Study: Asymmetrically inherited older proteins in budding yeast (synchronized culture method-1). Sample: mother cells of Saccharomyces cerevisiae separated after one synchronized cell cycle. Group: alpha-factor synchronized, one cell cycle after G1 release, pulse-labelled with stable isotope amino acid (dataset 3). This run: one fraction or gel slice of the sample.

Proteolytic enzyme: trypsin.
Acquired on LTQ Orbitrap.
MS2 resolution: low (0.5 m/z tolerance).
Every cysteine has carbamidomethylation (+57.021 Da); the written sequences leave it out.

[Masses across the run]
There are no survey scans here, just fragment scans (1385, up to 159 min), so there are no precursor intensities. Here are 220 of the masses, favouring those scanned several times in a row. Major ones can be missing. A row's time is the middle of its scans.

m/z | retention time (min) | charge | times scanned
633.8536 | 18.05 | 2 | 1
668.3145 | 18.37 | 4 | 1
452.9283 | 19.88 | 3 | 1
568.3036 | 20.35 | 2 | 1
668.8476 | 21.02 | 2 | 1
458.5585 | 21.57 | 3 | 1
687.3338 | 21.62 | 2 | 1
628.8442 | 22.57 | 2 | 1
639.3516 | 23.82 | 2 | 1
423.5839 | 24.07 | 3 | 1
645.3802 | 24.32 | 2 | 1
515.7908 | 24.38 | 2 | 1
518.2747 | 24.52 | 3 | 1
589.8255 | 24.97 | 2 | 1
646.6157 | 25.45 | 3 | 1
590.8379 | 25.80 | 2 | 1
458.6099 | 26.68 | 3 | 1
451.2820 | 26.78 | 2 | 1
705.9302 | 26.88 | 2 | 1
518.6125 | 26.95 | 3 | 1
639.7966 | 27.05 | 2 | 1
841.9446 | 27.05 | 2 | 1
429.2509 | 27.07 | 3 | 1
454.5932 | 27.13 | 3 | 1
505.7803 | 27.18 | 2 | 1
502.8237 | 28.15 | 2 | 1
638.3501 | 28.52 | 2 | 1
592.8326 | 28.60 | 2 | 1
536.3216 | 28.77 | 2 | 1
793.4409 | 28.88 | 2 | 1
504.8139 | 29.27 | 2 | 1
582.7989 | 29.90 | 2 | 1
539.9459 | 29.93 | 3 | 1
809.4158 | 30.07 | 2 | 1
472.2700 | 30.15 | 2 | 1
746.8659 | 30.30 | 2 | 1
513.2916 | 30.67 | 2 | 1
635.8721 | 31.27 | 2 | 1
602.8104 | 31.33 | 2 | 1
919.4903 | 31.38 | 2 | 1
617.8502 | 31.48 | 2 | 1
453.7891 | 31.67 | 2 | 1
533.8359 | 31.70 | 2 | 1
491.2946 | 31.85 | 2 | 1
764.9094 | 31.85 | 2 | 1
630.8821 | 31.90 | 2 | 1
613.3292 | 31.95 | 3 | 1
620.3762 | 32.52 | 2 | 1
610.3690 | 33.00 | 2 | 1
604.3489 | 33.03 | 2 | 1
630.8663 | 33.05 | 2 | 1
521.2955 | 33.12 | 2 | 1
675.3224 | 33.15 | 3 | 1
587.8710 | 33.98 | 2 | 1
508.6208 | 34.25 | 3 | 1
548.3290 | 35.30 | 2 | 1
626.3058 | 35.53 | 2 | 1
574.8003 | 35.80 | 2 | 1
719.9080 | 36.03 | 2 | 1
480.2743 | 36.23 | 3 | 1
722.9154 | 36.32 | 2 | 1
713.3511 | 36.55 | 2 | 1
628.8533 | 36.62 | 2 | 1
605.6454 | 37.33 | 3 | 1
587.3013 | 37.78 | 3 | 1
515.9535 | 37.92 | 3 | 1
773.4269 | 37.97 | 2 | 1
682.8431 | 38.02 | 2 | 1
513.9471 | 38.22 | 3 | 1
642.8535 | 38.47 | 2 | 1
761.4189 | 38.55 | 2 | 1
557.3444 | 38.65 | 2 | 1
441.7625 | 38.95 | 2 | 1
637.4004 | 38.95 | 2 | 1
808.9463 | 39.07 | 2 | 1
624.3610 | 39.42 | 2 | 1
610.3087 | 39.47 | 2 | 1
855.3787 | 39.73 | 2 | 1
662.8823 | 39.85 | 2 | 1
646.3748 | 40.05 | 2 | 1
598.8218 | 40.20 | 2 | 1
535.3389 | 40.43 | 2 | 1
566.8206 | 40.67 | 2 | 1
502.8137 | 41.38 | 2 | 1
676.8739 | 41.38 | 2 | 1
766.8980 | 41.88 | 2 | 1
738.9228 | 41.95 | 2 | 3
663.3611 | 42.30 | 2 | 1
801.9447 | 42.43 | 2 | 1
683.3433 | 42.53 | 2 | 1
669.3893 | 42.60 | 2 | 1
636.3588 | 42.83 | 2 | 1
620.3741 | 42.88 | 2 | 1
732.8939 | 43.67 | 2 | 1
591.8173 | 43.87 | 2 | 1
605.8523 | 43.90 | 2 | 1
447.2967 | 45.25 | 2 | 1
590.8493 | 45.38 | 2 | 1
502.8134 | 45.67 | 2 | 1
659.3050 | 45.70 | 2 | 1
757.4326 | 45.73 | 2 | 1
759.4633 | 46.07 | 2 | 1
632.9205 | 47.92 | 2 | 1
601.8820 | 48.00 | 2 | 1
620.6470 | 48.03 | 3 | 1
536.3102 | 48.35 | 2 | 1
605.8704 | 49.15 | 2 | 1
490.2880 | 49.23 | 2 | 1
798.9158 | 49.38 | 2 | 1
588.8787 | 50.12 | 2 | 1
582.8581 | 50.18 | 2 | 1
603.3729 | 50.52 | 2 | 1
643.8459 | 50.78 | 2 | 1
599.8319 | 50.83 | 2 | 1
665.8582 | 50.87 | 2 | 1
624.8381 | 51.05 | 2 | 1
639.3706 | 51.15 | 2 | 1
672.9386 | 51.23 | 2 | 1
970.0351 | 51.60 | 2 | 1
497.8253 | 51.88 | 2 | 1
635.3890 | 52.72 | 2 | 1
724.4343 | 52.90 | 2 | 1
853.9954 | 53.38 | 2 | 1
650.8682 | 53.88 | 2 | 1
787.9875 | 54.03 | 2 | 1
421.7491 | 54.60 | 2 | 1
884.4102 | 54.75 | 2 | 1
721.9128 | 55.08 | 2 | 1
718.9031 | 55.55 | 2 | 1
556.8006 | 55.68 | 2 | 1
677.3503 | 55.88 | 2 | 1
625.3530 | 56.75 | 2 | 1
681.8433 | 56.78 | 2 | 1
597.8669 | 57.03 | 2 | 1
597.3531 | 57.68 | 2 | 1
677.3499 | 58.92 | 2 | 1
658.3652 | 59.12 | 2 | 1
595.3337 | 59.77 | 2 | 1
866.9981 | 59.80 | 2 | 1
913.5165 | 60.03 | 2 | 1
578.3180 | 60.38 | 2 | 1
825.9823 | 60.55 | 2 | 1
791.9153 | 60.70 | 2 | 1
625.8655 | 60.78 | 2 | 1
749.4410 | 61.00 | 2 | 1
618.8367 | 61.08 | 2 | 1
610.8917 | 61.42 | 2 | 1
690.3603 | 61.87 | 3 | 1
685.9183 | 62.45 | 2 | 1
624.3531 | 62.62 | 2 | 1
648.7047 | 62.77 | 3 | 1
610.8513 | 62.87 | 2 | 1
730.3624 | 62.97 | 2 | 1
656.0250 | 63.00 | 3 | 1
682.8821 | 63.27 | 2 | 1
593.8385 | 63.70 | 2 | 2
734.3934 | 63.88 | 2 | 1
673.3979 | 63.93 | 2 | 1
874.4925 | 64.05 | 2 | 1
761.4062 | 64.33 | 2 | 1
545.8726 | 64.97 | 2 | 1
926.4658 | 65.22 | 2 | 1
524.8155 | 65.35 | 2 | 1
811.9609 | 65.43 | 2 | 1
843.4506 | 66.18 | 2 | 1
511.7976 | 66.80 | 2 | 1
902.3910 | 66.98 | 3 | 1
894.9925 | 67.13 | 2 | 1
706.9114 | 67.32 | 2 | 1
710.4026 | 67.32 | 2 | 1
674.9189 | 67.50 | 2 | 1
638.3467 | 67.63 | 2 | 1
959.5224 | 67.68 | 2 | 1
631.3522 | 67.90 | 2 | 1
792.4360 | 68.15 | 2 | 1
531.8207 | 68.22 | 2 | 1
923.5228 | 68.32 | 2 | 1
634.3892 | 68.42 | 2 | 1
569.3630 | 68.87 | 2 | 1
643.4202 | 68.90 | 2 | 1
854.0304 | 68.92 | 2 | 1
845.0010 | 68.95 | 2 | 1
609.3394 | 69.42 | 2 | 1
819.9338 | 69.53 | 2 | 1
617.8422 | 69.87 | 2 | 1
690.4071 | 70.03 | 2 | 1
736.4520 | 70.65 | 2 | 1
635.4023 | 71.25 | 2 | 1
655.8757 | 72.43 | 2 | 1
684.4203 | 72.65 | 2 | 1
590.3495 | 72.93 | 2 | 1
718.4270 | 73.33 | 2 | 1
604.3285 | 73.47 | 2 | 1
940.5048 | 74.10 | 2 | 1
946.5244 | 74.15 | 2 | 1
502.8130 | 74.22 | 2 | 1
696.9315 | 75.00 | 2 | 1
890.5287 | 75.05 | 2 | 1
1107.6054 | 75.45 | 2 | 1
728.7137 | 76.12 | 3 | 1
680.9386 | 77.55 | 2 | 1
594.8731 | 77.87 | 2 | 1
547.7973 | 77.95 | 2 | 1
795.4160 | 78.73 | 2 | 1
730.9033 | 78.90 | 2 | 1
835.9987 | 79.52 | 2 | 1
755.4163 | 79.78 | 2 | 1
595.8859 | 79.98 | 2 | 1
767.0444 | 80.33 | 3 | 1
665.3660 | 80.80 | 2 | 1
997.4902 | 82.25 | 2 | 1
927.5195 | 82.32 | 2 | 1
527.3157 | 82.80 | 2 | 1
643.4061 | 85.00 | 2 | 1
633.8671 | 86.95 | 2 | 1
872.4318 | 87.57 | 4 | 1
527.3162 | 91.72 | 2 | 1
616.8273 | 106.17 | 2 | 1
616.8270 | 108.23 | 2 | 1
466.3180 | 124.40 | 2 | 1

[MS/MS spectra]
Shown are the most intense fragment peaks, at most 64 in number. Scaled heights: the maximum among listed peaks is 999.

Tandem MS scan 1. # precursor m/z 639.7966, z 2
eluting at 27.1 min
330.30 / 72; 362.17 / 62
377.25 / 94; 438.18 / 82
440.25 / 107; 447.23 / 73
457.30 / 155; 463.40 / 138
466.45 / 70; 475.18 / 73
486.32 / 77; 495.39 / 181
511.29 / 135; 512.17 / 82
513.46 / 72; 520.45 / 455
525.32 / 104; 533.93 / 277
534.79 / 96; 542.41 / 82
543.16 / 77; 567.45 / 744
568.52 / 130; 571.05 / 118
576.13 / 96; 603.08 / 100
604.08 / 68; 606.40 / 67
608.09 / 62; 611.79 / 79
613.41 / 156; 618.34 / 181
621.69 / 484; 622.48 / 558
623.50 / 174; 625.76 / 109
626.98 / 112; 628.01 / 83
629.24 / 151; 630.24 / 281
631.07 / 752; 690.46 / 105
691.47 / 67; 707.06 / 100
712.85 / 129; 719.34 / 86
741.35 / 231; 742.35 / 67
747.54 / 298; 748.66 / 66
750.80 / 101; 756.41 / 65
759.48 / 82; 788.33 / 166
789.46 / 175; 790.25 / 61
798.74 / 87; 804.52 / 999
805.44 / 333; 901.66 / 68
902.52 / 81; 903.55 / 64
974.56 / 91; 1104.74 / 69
Leading candidate: GSCGIGGGIGGGSSR [confident, 99%]
Source protein: Keratin, type I cytoskeletal 14 (KRT14, P02533, Homo sapiens) (or a close relative), a common contaminant
Peak annotations: 463.40 (y5); 520.45 (y6); 690.46 (y8); 747.54 (y9); 804.52 (y10); 974.56 (y12); 362.17 (b4); 475.18 (b5); 759.48 (b9); 1104.74 (b14); 457.30 (b5-H2O); 741.35 (b9-H2O); 447.23 (a5); 631.07 (parent-H2O²⁺); 742.35 (b9-H2O iso1); 748.66 (y9 iso1); 805.44 (y10 iso1)

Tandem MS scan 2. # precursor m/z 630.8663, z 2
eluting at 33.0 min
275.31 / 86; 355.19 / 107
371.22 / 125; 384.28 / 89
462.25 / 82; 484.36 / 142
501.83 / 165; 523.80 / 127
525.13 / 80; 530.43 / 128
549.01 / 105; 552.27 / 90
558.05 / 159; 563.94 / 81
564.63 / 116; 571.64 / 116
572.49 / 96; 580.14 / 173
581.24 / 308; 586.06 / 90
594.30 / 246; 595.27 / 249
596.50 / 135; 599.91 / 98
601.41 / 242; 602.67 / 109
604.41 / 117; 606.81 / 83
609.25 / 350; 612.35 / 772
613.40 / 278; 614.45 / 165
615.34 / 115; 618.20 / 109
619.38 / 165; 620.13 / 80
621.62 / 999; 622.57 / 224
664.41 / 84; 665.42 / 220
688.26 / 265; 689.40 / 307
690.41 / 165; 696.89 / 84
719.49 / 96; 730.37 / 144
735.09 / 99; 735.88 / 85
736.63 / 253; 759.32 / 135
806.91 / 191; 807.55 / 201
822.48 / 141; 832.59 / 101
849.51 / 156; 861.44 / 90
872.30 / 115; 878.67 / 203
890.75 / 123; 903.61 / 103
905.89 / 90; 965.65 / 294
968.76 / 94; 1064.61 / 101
Leading candidate: VPVSAAATPSLNK[Label:13C(6)] [confident, 99%]
Source protein: Mediator of RNA polymerase II transcription subunit 15 (GAL11, P19659)
Peak annotations: 564.63 (y5); 665.42 (y6); 736.63 (y7); 807.55 (y8); 878.67 (y9); 965.65 (y10); 1064.61 (y11); 581.24 (y12²⁺); 621.62 (parent-H2O²⁺)

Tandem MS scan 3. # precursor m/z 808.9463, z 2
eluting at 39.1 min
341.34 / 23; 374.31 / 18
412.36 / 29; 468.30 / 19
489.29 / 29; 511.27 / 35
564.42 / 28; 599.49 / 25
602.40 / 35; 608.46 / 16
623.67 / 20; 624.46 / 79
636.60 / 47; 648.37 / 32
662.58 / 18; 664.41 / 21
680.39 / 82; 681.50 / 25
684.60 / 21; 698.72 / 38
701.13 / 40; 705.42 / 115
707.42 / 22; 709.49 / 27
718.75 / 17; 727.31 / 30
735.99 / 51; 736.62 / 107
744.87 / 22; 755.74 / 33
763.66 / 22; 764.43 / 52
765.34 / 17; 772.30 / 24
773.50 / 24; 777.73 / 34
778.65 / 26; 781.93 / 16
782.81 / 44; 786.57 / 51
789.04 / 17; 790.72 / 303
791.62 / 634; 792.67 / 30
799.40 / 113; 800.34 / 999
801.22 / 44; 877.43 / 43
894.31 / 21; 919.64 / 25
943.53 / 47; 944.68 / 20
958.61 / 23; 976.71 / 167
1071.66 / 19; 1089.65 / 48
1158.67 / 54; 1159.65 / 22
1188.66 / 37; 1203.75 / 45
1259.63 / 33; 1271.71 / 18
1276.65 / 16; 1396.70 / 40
Leading candidate: QATINIGTIGHVAHGK [confident, 99%]
Source protein: Eukaryotic translation initiation factor 2 subunit gamma (GCD11, P32481)
Peak annotations: 341.34 (y3); 412.36 (y4); 648.37 (y6); 705.42 (y7); 919.64 (y9); 976.71 (y10); 1203.75 (y12); 602.40 (y12²⁺); 709.49 (y14²⁺); 799.40 (b8); 1276.65 (b13); 958.61 (y10-H2O); 1071.66 (y11-H2O); 624.46 (b6-NH3); 680.39 (b7-H2O); 1188.66 (b12-NH3); 1259.63 (b13-NH3); 1396.70 (b14-NH3); 800.34 (parent-H2O²⁺)

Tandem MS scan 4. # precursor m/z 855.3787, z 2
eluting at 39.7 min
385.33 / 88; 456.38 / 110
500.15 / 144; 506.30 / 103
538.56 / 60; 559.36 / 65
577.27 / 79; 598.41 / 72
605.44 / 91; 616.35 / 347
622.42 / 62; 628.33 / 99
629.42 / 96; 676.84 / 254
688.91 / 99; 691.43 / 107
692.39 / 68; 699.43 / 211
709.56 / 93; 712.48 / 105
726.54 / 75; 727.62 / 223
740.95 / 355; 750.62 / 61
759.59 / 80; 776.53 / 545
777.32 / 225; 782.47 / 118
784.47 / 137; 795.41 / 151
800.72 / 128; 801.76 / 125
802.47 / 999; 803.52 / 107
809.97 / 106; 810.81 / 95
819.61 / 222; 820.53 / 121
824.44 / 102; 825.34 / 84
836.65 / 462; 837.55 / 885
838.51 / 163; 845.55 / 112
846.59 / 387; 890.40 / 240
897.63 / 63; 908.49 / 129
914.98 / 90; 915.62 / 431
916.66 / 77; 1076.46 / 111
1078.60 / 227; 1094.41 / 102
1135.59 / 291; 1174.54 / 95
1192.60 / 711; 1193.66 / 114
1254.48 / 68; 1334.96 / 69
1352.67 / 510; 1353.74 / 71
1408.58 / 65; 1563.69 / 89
Leading candidate: ASAGACGGYIWCATHK [confident, 99%]
Source protein: Alpha-1,3-mannosyltransferase MNN1 (MNN1, P39106)
Peak annotations: 385.33 (y3); 456.38 (y4); 616.35 (y5); 802.47 (y6); 915.62 (y7); 1078.60 (y8); 1135.59 (y9); 1192.60 (y10); 1352.67 (y11); 676.84 (y11²⁺); 712.48 (y12²⁺); 740.95 (y13²⁺); 776.53 (y14²⁺); 795.41 (b9); 908.49 (b10); 1094.41 (b11); 1254.48 (b12); 1563.69 (b15); 782.47 (b15²⁺); 598.41 (y5-H2O); 784.47 (y6-H2O); 897.63 (y7-H2O); 559.36 (y9-H2O²⁺); 890.40 (b10-H2O); 1076.46 (b11-H2O); 1408.58 (b14-H2O); 846.59 (parent-H2O²⁺); 803.52 (y6 iso1); 916.66 (y7 iso1); 1193.66 (y10 iso1); 1353.74 (y11 iso1)

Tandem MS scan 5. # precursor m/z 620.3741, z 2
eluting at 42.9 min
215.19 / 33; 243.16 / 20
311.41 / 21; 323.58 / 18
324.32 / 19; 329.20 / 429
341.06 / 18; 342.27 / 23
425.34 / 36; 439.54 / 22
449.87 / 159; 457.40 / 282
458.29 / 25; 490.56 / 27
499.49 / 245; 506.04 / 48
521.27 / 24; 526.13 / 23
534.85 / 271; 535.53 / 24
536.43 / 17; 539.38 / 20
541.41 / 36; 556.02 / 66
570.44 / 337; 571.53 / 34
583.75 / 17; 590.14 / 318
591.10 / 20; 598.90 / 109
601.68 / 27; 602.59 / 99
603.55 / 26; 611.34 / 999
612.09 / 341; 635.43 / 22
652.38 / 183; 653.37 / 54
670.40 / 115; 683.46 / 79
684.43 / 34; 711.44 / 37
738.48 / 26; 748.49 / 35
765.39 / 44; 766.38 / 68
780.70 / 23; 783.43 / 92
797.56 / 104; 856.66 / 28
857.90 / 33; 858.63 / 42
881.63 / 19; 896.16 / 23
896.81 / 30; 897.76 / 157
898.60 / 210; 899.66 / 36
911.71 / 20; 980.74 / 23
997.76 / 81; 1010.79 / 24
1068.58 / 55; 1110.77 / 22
Leading candidate: EIVTNILKPGR [confident, 99%]
Source protein: FACT complex subunit SPT16 (SPT16, P32558)
Peak annotations: 329.20 (y3); 457.40 (y4); 570.44 (y5); 683.46 (y6); 797.56 (y7); 898.60 (y8); 449.87 (y8²⁺); 997.76 (y9); 499.49 (y9²⁺); 1110.77 (y10); 556.02 (y10²⁺); 243.16 (b2); 342.27 (b3); 670.40 (b6); 783.43 (b7); 324.32 (b3-H2O); 425.34 (b4-H2O); 539.38 (b5-H2O); 652.38 (b6-H2O); 766.38 (b7-NH3); 611.34 (parent-H2O²⁺); 458.29 (y4 iso1); 571.53 (y5 iso1); 684.43 (y6 iso1); 899.66 (y8 iso1)

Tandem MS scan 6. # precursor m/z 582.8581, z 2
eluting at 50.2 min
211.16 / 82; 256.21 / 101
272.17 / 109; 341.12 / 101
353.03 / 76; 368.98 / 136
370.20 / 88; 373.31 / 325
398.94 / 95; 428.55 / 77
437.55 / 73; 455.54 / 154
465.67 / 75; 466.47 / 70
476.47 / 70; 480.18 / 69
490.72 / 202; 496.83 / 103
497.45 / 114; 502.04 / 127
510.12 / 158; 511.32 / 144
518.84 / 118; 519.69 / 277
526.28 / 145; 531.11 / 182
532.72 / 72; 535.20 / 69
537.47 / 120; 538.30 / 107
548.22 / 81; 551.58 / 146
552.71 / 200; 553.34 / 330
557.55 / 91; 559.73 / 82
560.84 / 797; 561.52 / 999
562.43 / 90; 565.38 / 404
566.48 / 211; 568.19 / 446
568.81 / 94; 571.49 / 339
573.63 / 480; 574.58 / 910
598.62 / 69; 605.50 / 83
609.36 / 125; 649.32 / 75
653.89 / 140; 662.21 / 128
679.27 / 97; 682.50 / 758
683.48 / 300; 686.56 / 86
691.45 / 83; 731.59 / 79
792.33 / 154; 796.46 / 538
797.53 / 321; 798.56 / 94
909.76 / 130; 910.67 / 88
Leading candidate: LAAINPVLTPR [confident, 99%]
Source protein: Phospholipid-transporting ATPase accessory subunit LEM3 (LEM3, P42838)
Peak annotations: 272.17 (y2); 373.31 (y3); 682.50 (y6); 796.46 (y7); 398.94 (y7²⁺); 909.76 (y8); 455.54 (y8²⁺); 256.21 (b3); 679.27 (b7); 792.33 (b8); 573.63 (parent-H2O²⁺); 683.48 (y6 iso1); 797.53 (y7 iso1); 910.67 (y8 iso1)

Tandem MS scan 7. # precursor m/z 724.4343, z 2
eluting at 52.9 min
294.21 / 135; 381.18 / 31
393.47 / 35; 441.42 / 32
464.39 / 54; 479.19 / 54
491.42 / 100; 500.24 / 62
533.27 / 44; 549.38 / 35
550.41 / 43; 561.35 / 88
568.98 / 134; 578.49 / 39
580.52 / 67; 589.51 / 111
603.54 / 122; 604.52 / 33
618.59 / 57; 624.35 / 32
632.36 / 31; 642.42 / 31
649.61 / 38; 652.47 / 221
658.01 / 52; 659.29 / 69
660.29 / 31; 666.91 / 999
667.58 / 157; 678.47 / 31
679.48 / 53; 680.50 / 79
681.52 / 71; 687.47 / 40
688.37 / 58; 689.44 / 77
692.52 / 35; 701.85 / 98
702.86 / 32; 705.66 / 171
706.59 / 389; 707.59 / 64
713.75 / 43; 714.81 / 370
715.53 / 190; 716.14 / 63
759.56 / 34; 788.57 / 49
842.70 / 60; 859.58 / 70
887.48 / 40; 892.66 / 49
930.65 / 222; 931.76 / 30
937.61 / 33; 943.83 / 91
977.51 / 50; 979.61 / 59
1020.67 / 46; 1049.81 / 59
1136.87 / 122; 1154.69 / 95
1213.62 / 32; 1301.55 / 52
Leading candidate: VPPVVPKKNDNLK [probable, 90%]
Source protein: Altered inheritance of mitochondria protein 3 (AIM3, P38266)
Peak annotations: 603.54 (y5); 859.58 (y7); 1154.69 (y10); 294.21 (b3); 393.47 (b4); 589.51 (b6); 1136.87 (y10-H2O); 568.98 (y10-H2O²⁺); 464.39 (a5); 561.35 (a6); 715.53 (parent-H2O²⁺); 604.52 (y5 iso1)

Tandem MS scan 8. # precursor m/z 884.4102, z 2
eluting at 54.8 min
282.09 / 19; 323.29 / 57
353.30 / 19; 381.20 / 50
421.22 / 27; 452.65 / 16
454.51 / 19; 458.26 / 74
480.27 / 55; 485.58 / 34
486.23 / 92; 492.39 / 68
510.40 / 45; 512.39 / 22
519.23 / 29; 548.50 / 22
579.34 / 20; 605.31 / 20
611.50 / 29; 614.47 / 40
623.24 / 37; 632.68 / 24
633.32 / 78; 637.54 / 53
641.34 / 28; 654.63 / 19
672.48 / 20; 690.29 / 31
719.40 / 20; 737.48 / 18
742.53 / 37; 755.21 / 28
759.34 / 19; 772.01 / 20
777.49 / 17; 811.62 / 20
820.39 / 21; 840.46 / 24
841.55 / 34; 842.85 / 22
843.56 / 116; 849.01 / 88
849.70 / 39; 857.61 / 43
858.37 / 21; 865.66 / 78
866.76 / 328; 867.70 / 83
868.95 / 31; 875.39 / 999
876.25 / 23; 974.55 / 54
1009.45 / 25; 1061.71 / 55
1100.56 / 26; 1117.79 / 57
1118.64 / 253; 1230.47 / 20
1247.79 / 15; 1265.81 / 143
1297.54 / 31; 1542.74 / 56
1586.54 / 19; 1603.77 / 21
Leading candidate: QPNYFGSMTQCSTLK[Label:13C(6)] [confident, 99%]
Source protein: Inositol-3-phosphate synthase (INO1, P11986)
Peak annotations: 614.47 (y5); 742.53 (y6); 843.56 (y7); 974.55 (y8); 1061.71 (y9); 1118.64 (y10); 1265.81 (y11); 1542.74 (y13); 772.01 (y13²⁺); 1100.56 (y10-H2O); 1247.79 (y11-H2O); 323.29 (b3-NH3); 486.23 (b4-NH3); 690.29 (b6-NH3); 777.49 (b7-NH3); 1009.45 (b9-NH3); 1297.54 (b11-NH3); 875.39 (parent-H2O²⁺)

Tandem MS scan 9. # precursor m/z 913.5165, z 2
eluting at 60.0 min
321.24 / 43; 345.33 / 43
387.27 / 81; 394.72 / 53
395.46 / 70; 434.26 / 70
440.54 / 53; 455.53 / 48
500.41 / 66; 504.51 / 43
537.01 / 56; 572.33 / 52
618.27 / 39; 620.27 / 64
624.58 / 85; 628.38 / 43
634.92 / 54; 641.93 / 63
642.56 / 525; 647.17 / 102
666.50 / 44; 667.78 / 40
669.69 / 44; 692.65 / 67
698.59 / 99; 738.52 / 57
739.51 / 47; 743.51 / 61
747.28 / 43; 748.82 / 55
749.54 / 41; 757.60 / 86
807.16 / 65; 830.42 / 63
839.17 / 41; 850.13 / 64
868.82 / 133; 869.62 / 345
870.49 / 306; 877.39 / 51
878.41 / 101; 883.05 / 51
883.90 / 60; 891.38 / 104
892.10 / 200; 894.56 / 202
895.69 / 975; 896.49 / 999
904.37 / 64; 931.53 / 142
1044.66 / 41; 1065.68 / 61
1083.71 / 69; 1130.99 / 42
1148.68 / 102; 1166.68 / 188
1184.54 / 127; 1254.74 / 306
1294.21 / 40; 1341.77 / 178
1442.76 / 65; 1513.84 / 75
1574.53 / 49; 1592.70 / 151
Leading candidate: VNVATSPLLTSTPPTISK [confident, 99%]
Source protein: Peroxisomal membrane protein PEX30 (PEX30, Q06169)
Peak annotations: 642.56 (y6); 743.51 (y7); 830.42 (y8); 931.53 (y9); 1044.66 (y10); 1254.74 (y12); 1341.77 (y13); 1442.76 (y14); 1513.84 (y15); 757.60 (y15²⁺); 807.16 (y16²⁺); 572.33 (b6); 895.69 (b9); 1083.71 (b11); 1184.54 (b12); 1592.70 (b16); 877.39 (b9-H2O); 878.41 (b9-NH3); 1065.68 (b11-H2O); 1166.68 (b12-H2O)

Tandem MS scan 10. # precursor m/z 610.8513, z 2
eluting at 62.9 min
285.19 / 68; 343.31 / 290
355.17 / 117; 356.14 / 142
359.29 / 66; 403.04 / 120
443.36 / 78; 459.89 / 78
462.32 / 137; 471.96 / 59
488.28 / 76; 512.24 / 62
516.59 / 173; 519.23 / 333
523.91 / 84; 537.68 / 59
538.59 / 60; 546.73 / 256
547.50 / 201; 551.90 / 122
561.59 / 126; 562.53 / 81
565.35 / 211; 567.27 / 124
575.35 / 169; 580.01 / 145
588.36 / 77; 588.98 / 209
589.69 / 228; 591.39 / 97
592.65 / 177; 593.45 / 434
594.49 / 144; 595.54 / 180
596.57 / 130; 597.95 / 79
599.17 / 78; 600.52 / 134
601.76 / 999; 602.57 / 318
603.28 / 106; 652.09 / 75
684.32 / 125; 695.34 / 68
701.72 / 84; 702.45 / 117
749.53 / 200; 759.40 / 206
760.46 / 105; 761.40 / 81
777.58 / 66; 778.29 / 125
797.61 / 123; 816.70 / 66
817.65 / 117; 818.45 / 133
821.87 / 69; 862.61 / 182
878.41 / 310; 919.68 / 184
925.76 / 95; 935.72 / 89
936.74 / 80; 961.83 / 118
Leading candidate: VCVIMVGLPAR[Label:13C(6)] [confident, 99%]
Source protein: Fructose-2,6-bisphosphatase (FBP26, P32604)
Peak annotations: 462.32 (y4); 519.23 (y5); 749.53 (y7); 862.61 (y8); 561.59 (y10²⁺); 359.29 (b3); 603.28 (b5); 702.45 (b6); 759.40 (b7); 684.32 (b6-H2O); 601.76 (parent-H2O²⁺); 760.46 (b7 iso1)

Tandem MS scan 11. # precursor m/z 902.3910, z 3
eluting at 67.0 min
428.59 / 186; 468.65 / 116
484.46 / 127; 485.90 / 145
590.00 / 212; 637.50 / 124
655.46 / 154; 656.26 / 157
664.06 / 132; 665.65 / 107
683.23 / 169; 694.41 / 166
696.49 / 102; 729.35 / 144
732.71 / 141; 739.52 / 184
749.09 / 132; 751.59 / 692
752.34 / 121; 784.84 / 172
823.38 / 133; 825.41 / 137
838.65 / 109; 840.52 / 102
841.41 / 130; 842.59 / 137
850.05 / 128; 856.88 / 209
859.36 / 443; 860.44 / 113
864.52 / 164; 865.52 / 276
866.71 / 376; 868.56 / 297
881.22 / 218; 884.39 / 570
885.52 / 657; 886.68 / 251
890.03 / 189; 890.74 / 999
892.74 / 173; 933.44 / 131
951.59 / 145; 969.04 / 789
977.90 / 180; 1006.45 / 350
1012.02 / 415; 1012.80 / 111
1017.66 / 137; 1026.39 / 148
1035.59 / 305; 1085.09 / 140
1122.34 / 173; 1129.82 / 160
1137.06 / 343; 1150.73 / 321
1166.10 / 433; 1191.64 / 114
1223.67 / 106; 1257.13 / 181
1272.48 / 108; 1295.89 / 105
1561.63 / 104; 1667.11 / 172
Leading candidate: GGGGSFGYSYGGGSGGGFSASSLGGGFGGGSR [probable, 90%]
Source protein: Keratin, type I cytoskeletal 9 (KRT9, P35527, Homo sapiens) (or a close relative), a common contaminant
Peak annotations: 637.50 (y7); 694.41 (y8); 751.59 (y9); 864.52 (y10); 951.59 (y11); 729.35 (y17²⁺); 1012.02 (y24²⁺); 1122.34 (y26²⁺); 1295.89 (y30²⁺); 683.23 (b8); 1191.64 (b14); 977.90 (b23²⁺); 1006.45 (b24²⁺); 1137.06 (b27²⁺); 825.41 (b20-H2O²⁺); 1257.13 (b31-H2O²⁺); 933.44 (b10 or y11-H2O)

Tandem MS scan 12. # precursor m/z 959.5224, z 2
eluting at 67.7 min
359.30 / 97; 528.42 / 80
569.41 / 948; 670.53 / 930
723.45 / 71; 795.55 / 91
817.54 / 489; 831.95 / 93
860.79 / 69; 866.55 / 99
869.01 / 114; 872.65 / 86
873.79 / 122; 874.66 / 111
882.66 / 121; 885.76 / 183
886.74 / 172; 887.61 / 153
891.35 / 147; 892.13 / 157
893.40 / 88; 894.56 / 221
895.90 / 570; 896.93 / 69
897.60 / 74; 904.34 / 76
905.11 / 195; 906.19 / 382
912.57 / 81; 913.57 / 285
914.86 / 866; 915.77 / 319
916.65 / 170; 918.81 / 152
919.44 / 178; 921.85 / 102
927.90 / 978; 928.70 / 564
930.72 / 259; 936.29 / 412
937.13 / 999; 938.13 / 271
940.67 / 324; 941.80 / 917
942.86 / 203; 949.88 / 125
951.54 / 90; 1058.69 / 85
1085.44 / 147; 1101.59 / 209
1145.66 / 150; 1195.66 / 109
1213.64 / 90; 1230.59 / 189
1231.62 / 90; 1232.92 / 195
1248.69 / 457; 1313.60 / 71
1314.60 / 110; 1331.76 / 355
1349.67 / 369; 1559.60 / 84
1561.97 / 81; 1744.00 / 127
Leading candidate: IAATSNQSSQLFTPILAR [confident, 99%]
Source protein: Exocyst complex component EXO70 (EXO70, P19658)
Peak annotations: 359.30 (y3); 569.41 (y5); 670.53 (y6); 817.54 (y7); 930.72 (y8); 1058.69 (y9); 1145.66 (y10); 1561.97 (y14); 831.95 (y15²⁺); 1101.59 (b11); 1248.69 (b12); 1349.67 (b13); 1744.00 (b17); 912.57 (y8-H2O); 913.57 (y8-NH3); 1230.59 (b12-H2O); 1331.76 (b13-H2O)

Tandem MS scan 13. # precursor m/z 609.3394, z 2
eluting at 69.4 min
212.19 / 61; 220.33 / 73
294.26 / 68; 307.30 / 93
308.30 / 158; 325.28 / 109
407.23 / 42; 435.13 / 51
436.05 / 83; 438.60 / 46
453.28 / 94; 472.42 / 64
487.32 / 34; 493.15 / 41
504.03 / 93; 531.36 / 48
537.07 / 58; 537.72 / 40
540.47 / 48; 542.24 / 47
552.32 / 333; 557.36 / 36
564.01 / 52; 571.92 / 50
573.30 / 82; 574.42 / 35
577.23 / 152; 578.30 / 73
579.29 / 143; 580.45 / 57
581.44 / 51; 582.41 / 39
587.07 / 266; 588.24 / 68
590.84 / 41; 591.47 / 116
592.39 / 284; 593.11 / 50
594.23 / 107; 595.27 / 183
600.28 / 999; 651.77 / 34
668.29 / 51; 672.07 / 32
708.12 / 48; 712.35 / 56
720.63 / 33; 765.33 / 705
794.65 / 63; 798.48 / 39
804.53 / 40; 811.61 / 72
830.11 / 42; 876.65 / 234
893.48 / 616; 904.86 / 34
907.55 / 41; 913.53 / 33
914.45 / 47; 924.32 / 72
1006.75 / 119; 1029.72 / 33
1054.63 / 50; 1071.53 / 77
Leading candidate: NPIQGMAVIFK [confident, 99%]
Source protein: Mitochondrial oxaloacetate transport protein (OAC1, P32332)
Peak annotations: 294.26 (y2); 407.23 (y3); 577.23 (y5); 765.33 (y7); 893.48 (y8); 1006.75 (y9); 504.03 (y9²⁺); 552.32 (y10²⁺); 212.19 (b2); 325.28 (b3); 453.28 (b4); 712.35 (b7); 1071.53 (b10); 307.30 (b3-H2O); 308.30 (b3-NH3); 435.13 (b4-H2O); 436.05 (b4-NH3); 493.15 (b5-NH3); 907.55 (b9-NH3); 1054.63 (b10-NH3); 600.28 (parent-H2O²⁺); 578.30 (y5 iso1)

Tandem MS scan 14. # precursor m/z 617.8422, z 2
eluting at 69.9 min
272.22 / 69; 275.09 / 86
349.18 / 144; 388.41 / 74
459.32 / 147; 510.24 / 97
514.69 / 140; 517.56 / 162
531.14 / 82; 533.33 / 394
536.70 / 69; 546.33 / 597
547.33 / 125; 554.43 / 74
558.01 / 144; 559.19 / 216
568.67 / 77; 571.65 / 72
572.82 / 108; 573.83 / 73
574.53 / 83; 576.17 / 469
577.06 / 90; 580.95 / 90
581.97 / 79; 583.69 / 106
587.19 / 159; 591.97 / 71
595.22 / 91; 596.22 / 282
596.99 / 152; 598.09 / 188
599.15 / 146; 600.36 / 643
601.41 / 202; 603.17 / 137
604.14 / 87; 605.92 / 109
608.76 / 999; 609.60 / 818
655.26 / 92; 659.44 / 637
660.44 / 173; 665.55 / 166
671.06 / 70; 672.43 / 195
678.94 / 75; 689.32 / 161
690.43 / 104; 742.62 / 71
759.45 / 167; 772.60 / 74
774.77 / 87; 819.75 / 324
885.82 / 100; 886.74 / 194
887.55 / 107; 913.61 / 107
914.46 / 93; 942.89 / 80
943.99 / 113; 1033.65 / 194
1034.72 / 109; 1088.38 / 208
Leading candidate: NSFNILSAIQK [confident, 99%]
Source protein: ATP-dependent RNA helicase DBP5 (DBP5, P20449)
Peak annotations: 275.09 (y2); 388.41 (y3); 459.32 (y4); 546.33 (y5); 659.44 (y6); 772.60 (y7); 1033.65 (y9); 517.56 (y9²⁺); 349.18 (b3); 576.17 (b5); 689.32 (b6); 559.19 (b5-NH3); 672.43 (b6-NH3); 759.45 (b7-NH3); 608.76 (parent-H2O²⁺); 547.33 (y5 iso1); 577.06 (b5 iso1); 660.44 (y6 iso1); 1034.72 (y9 iso1)

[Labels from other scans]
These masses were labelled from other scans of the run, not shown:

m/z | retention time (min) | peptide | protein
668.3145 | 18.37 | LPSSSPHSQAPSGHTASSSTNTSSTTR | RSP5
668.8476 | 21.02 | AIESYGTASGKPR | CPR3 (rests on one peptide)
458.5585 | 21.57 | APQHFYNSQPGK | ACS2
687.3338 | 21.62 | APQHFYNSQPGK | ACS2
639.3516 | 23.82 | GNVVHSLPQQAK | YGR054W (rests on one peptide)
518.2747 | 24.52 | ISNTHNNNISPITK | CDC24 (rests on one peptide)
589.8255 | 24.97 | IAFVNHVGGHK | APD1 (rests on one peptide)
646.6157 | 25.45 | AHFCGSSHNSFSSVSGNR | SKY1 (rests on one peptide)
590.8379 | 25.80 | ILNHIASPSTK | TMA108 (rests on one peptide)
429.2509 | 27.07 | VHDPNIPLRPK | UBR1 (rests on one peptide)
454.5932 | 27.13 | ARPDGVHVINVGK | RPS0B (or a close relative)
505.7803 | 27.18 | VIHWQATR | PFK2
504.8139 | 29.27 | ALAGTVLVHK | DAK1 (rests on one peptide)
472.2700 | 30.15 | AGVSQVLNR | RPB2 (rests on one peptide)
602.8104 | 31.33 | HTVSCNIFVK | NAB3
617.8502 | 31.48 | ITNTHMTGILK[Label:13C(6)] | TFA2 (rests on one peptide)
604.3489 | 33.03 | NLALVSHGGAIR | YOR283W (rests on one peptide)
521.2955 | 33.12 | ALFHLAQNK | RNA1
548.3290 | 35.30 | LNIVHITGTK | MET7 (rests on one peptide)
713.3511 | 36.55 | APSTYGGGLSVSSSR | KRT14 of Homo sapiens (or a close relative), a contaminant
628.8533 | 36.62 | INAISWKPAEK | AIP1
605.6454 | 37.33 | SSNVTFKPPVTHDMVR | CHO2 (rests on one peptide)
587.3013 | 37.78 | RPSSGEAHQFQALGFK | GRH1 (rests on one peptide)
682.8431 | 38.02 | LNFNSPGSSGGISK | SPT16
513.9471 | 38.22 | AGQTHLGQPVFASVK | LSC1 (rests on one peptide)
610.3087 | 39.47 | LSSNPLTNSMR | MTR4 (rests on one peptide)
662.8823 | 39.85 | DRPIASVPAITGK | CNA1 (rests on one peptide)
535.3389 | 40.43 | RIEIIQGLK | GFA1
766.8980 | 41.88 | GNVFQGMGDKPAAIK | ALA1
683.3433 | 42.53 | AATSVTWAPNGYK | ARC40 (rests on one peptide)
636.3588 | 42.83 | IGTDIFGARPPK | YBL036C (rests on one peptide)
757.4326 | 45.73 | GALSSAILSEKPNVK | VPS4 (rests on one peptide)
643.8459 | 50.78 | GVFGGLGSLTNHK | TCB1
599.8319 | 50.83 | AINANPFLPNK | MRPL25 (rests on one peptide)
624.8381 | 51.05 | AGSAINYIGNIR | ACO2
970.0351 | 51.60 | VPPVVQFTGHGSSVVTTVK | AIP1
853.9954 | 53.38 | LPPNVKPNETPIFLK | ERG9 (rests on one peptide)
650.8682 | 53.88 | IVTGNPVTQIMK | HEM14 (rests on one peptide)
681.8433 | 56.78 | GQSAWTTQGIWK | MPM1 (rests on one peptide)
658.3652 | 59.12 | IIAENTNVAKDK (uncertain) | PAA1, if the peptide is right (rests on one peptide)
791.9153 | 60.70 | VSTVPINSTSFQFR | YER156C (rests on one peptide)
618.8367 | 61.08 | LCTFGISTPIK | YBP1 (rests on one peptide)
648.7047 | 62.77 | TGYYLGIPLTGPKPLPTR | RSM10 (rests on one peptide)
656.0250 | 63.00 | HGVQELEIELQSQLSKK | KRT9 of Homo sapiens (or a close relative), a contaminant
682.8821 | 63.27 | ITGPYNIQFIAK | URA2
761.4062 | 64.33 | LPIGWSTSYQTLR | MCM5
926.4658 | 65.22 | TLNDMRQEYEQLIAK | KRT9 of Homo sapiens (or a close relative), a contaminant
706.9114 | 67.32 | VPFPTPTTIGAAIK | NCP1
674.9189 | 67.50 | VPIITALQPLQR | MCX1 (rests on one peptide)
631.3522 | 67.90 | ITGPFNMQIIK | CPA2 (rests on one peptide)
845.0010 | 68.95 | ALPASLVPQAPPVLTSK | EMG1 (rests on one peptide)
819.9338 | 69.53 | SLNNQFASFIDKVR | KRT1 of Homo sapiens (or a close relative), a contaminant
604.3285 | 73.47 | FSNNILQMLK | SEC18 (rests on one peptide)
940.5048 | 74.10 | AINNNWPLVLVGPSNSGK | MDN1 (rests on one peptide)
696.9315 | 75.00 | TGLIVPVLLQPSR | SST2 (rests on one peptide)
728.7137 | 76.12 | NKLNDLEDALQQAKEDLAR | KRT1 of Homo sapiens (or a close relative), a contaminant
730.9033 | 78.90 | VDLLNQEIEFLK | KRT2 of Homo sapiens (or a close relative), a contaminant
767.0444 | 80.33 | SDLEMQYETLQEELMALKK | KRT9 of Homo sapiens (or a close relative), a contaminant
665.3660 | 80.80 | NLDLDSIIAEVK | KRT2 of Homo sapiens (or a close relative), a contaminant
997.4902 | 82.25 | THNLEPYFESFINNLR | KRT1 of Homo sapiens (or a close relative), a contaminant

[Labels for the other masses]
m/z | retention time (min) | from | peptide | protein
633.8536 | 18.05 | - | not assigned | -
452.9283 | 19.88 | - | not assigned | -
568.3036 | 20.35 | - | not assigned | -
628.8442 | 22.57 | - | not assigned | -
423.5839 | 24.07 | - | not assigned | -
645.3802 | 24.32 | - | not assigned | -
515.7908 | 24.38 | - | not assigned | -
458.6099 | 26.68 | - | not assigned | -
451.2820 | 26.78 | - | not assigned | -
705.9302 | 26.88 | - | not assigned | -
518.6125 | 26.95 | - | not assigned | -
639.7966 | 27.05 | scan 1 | GSCGIGGGIGGGSSR | KRT14 of Homo sapiens (or a close relative), a contaminant
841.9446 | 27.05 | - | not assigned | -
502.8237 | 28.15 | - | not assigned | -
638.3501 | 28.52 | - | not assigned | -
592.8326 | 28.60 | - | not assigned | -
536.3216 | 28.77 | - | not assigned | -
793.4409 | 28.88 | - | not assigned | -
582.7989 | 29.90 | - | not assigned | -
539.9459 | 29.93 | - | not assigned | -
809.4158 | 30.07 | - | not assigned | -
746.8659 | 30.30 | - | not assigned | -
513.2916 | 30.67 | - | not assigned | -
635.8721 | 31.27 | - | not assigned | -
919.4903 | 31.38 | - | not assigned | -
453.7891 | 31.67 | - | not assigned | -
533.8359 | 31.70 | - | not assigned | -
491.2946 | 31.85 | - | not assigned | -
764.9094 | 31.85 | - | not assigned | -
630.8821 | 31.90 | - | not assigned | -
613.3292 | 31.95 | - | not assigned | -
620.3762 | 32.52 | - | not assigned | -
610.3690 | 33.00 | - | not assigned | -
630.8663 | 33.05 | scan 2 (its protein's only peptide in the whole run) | VPVSAAATPSLNK[Label:13C(6)] | GAL11 (rests on one peptide)
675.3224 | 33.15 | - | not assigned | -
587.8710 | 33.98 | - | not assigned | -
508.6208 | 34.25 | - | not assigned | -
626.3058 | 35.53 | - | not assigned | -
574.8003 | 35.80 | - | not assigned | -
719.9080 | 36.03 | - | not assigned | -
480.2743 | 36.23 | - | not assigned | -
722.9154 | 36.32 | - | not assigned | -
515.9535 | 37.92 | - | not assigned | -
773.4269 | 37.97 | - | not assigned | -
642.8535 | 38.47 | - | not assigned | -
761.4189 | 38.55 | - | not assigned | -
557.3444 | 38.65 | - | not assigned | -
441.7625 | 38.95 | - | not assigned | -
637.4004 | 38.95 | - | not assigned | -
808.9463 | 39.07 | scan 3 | QATINIGTIGHVAHGK | GCD11
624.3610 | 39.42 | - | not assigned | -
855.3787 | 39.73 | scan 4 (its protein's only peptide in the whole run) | ASAGACGGYIWCATHK | MNN1 (rests on one peptide)
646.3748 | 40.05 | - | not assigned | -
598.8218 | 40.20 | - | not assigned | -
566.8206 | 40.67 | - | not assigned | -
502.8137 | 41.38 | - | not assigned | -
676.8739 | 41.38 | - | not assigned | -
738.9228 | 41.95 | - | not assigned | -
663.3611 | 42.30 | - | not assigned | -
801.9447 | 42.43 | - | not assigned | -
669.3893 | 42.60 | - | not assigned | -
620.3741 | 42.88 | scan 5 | EIVTNILKPGR | SPT16
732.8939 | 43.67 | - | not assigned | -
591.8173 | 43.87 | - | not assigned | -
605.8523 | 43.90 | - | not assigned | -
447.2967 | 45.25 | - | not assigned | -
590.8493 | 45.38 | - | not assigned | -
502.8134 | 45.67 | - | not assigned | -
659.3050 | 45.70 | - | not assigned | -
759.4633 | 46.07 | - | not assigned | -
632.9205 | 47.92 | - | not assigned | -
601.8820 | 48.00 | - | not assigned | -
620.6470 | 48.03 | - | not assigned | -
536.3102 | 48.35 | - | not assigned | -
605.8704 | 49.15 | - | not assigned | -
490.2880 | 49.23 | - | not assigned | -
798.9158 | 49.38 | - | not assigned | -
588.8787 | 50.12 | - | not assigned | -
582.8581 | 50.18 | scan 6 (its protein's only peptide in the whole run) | LAAINPVLTPR | LEM3 (rests on one peptide)
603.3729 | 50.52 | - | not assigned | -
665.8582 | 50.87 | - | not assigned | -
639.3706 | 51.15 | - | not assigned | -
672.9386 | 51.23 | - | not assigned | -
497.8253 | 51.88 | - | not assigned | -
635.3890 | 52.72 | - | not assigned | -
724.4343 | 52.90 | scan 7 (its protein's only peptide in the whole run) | VPPVVPKKNDNLK | AIM3 (rests on one peptide)
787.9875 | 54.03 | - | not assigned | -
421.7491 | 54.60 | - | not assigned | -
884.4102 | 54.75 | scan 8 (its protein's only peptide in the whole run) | QPNYFGSMTQCSTLK[Label:13C(6)] | INO1 (rests on one peptide)
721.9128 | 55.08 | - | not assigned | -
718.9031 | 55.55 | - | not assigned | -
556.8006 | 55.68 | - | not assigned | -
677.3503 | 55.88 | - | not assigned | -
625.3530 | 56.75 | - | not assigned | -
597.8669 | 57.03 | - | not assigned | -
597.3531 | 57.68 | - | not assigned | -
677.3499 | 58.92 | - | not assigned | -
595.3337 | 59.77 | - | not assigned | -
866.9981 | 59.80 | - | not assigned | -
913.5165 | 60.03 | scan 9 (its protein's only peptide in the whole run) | VNVATSPLLTSTPPTISK | PEX30 (rests on one peptide)
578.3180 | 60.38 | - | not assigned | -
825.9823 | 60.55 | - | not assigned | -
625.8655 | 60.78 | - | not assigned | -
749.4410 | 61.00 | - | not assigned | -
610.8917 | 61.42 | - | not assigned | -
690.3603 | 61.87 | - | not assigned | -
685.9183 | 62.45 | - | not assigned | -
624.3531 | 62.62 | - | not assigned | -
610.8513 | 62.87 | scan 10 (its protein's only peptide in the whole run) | VCVIMVGLPAR[Label:13C(6)] | FBP26 (rests on one peptide)
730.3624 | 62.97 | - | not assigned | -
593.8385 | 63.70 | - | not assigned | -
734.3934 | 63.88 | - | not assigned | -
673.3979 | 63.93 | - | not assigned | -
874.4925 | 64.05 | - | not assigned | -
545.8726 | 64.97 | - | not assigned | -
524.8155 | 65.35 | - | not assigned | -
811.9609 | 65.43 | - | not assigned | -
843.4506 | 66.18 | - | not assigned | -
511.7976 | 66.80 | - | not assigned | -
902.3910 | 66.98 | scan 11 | GGGGSFGYSYGGGSGGGFSASSLGGGFGGGSR | KRT9 of Homo sapiens (or a close relative), a contaminant
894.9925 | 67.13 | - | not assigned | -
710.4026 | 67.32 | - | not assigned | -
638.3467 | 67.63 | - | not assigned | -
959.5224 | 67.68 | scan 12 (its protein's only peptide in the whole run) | IAATSNQSSQLFTPILAR | EXO70 (rests on one peptide)
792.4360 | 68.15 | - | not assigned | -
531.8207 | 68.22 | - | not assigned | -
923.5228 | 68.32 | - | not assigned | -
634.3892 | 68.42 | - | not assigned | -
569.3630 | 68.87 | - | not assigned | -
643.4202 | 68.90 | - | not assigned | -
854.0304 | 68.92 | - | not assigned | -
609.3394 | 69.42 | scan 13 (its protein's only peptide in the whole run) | NPIQGMAVIFK | OAC1 (rests on one peptide)
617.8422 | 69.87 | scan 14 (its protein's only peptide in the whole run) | NSFNILSAIQK | DBP5 (rests on one peptide)
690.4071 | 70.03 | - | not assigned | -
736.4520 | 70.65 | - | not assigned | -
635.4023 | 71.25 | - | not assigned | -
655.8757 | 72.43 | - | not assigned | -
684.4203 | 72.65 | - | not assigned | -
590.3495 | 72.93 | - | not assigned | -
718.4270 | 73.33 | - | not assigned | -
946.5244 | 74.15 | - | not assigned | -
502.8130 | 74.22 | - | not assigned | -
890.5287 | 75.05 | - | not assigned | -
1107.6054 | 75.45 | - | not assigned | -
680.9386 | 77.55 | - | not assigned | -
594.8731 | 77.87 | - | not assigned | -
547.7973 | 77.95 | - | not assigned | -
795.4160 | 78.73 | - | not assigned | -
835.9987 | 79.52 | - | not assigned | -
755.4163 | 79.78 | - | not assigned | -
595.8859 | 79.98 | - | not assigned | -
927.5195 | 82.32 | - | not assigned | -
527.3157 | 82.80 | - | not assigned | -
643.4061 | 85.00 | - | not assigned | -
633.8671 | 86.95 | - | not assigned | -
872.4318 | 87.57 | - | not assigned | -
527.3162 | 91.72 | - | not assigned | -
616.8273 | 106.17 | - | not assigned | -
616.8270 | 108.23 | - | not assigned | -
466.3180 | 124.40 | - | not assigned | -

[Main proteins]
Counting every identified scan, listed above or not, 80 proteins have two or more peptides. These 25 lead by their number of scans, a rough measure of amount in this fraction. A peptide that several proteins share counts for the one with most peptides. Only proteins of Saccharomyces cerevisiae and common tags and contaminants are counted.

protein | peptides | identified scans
Glyceraldehyde-3-phosphate dehydrogenase 2 (TDH2, P00358) (or a close relative) | 3 | 47
Pyruvate kinase 1 (CDC19, P00549) | 3 | 32
Large ribosomal subunit protein eL19A (RPL19A, P0CX82) | 2 | 23
Large ribosomal subunit protein uL4A (RPL4A, P10664) | 2 | 21
Small ribosomal subunit protein uS15 (RPS13, P05756) | 2 | 17
Keratin, type II cytoskeletal 1 (KRT1, P04264, Homo sapiens), a common contaminant | 8 | 16
Fatty acid synthase subunit alpha (FAS2, P19097) | 4 | 15
Keratin, type I cytoskeletal 9 (KRT9, P35527, Homo sapiens), a common contaminant | 10 | 13
Cystathionine beta-synthase (CYS4, P32582) | 3 | 12
Keratin, type I cytoskeletal 10 (KRT10, P13645, Homo sapiens), a common contaminant | 5 | 10
Fatty acid synthase subunit beta (FAS1, P07149) | 6 | 7
Fructose-bisphosphate aldolase (FBA1, P14540) | 3 | 7
Enolase 2 (ENO2, P00925) | 3 | 7
5-methyltetrahydropteroyltriglutamate--homocysteine methyltransferase (MET6, P05694) | 3 | 6
Large ribosomal subunit protein uL30B (RPL7B, Q12213) (or a close relative) | 2 | 6
Multifunctional protein URA2 (URA2, P07259) | 5 | 5
Keratin, type II cytoskeletal 2 epidermal (KRT2, P35908, Homo sapiens), a common contaminant | 5 | 5
Small ribosomal subunit protein uS13A (RPS18A, P0CX55) | 3 | 5
Putative proline--tRNA ligase YHR020W (YHR020W, P38708) | 4 | 4
Cell division control protein 48 (CDC48, P25694) | 4 | 4
Acetyl-coenzyme A synthetase 2 (ACS2, P52910) | 3 | 4
Small ribosomal subunit protein uS7 (RPS5, P26783) | 3 | 4
Phosphoglycerate kinase (PGK1, P00560) | 3 | 4
Eukaryotic translation initiation factor 3 subunit G (TIF35, Q04067) | 2 | 4
Peptidyl-prolyl cis-trans isomerase (CPR1, P14832) | 2 | 4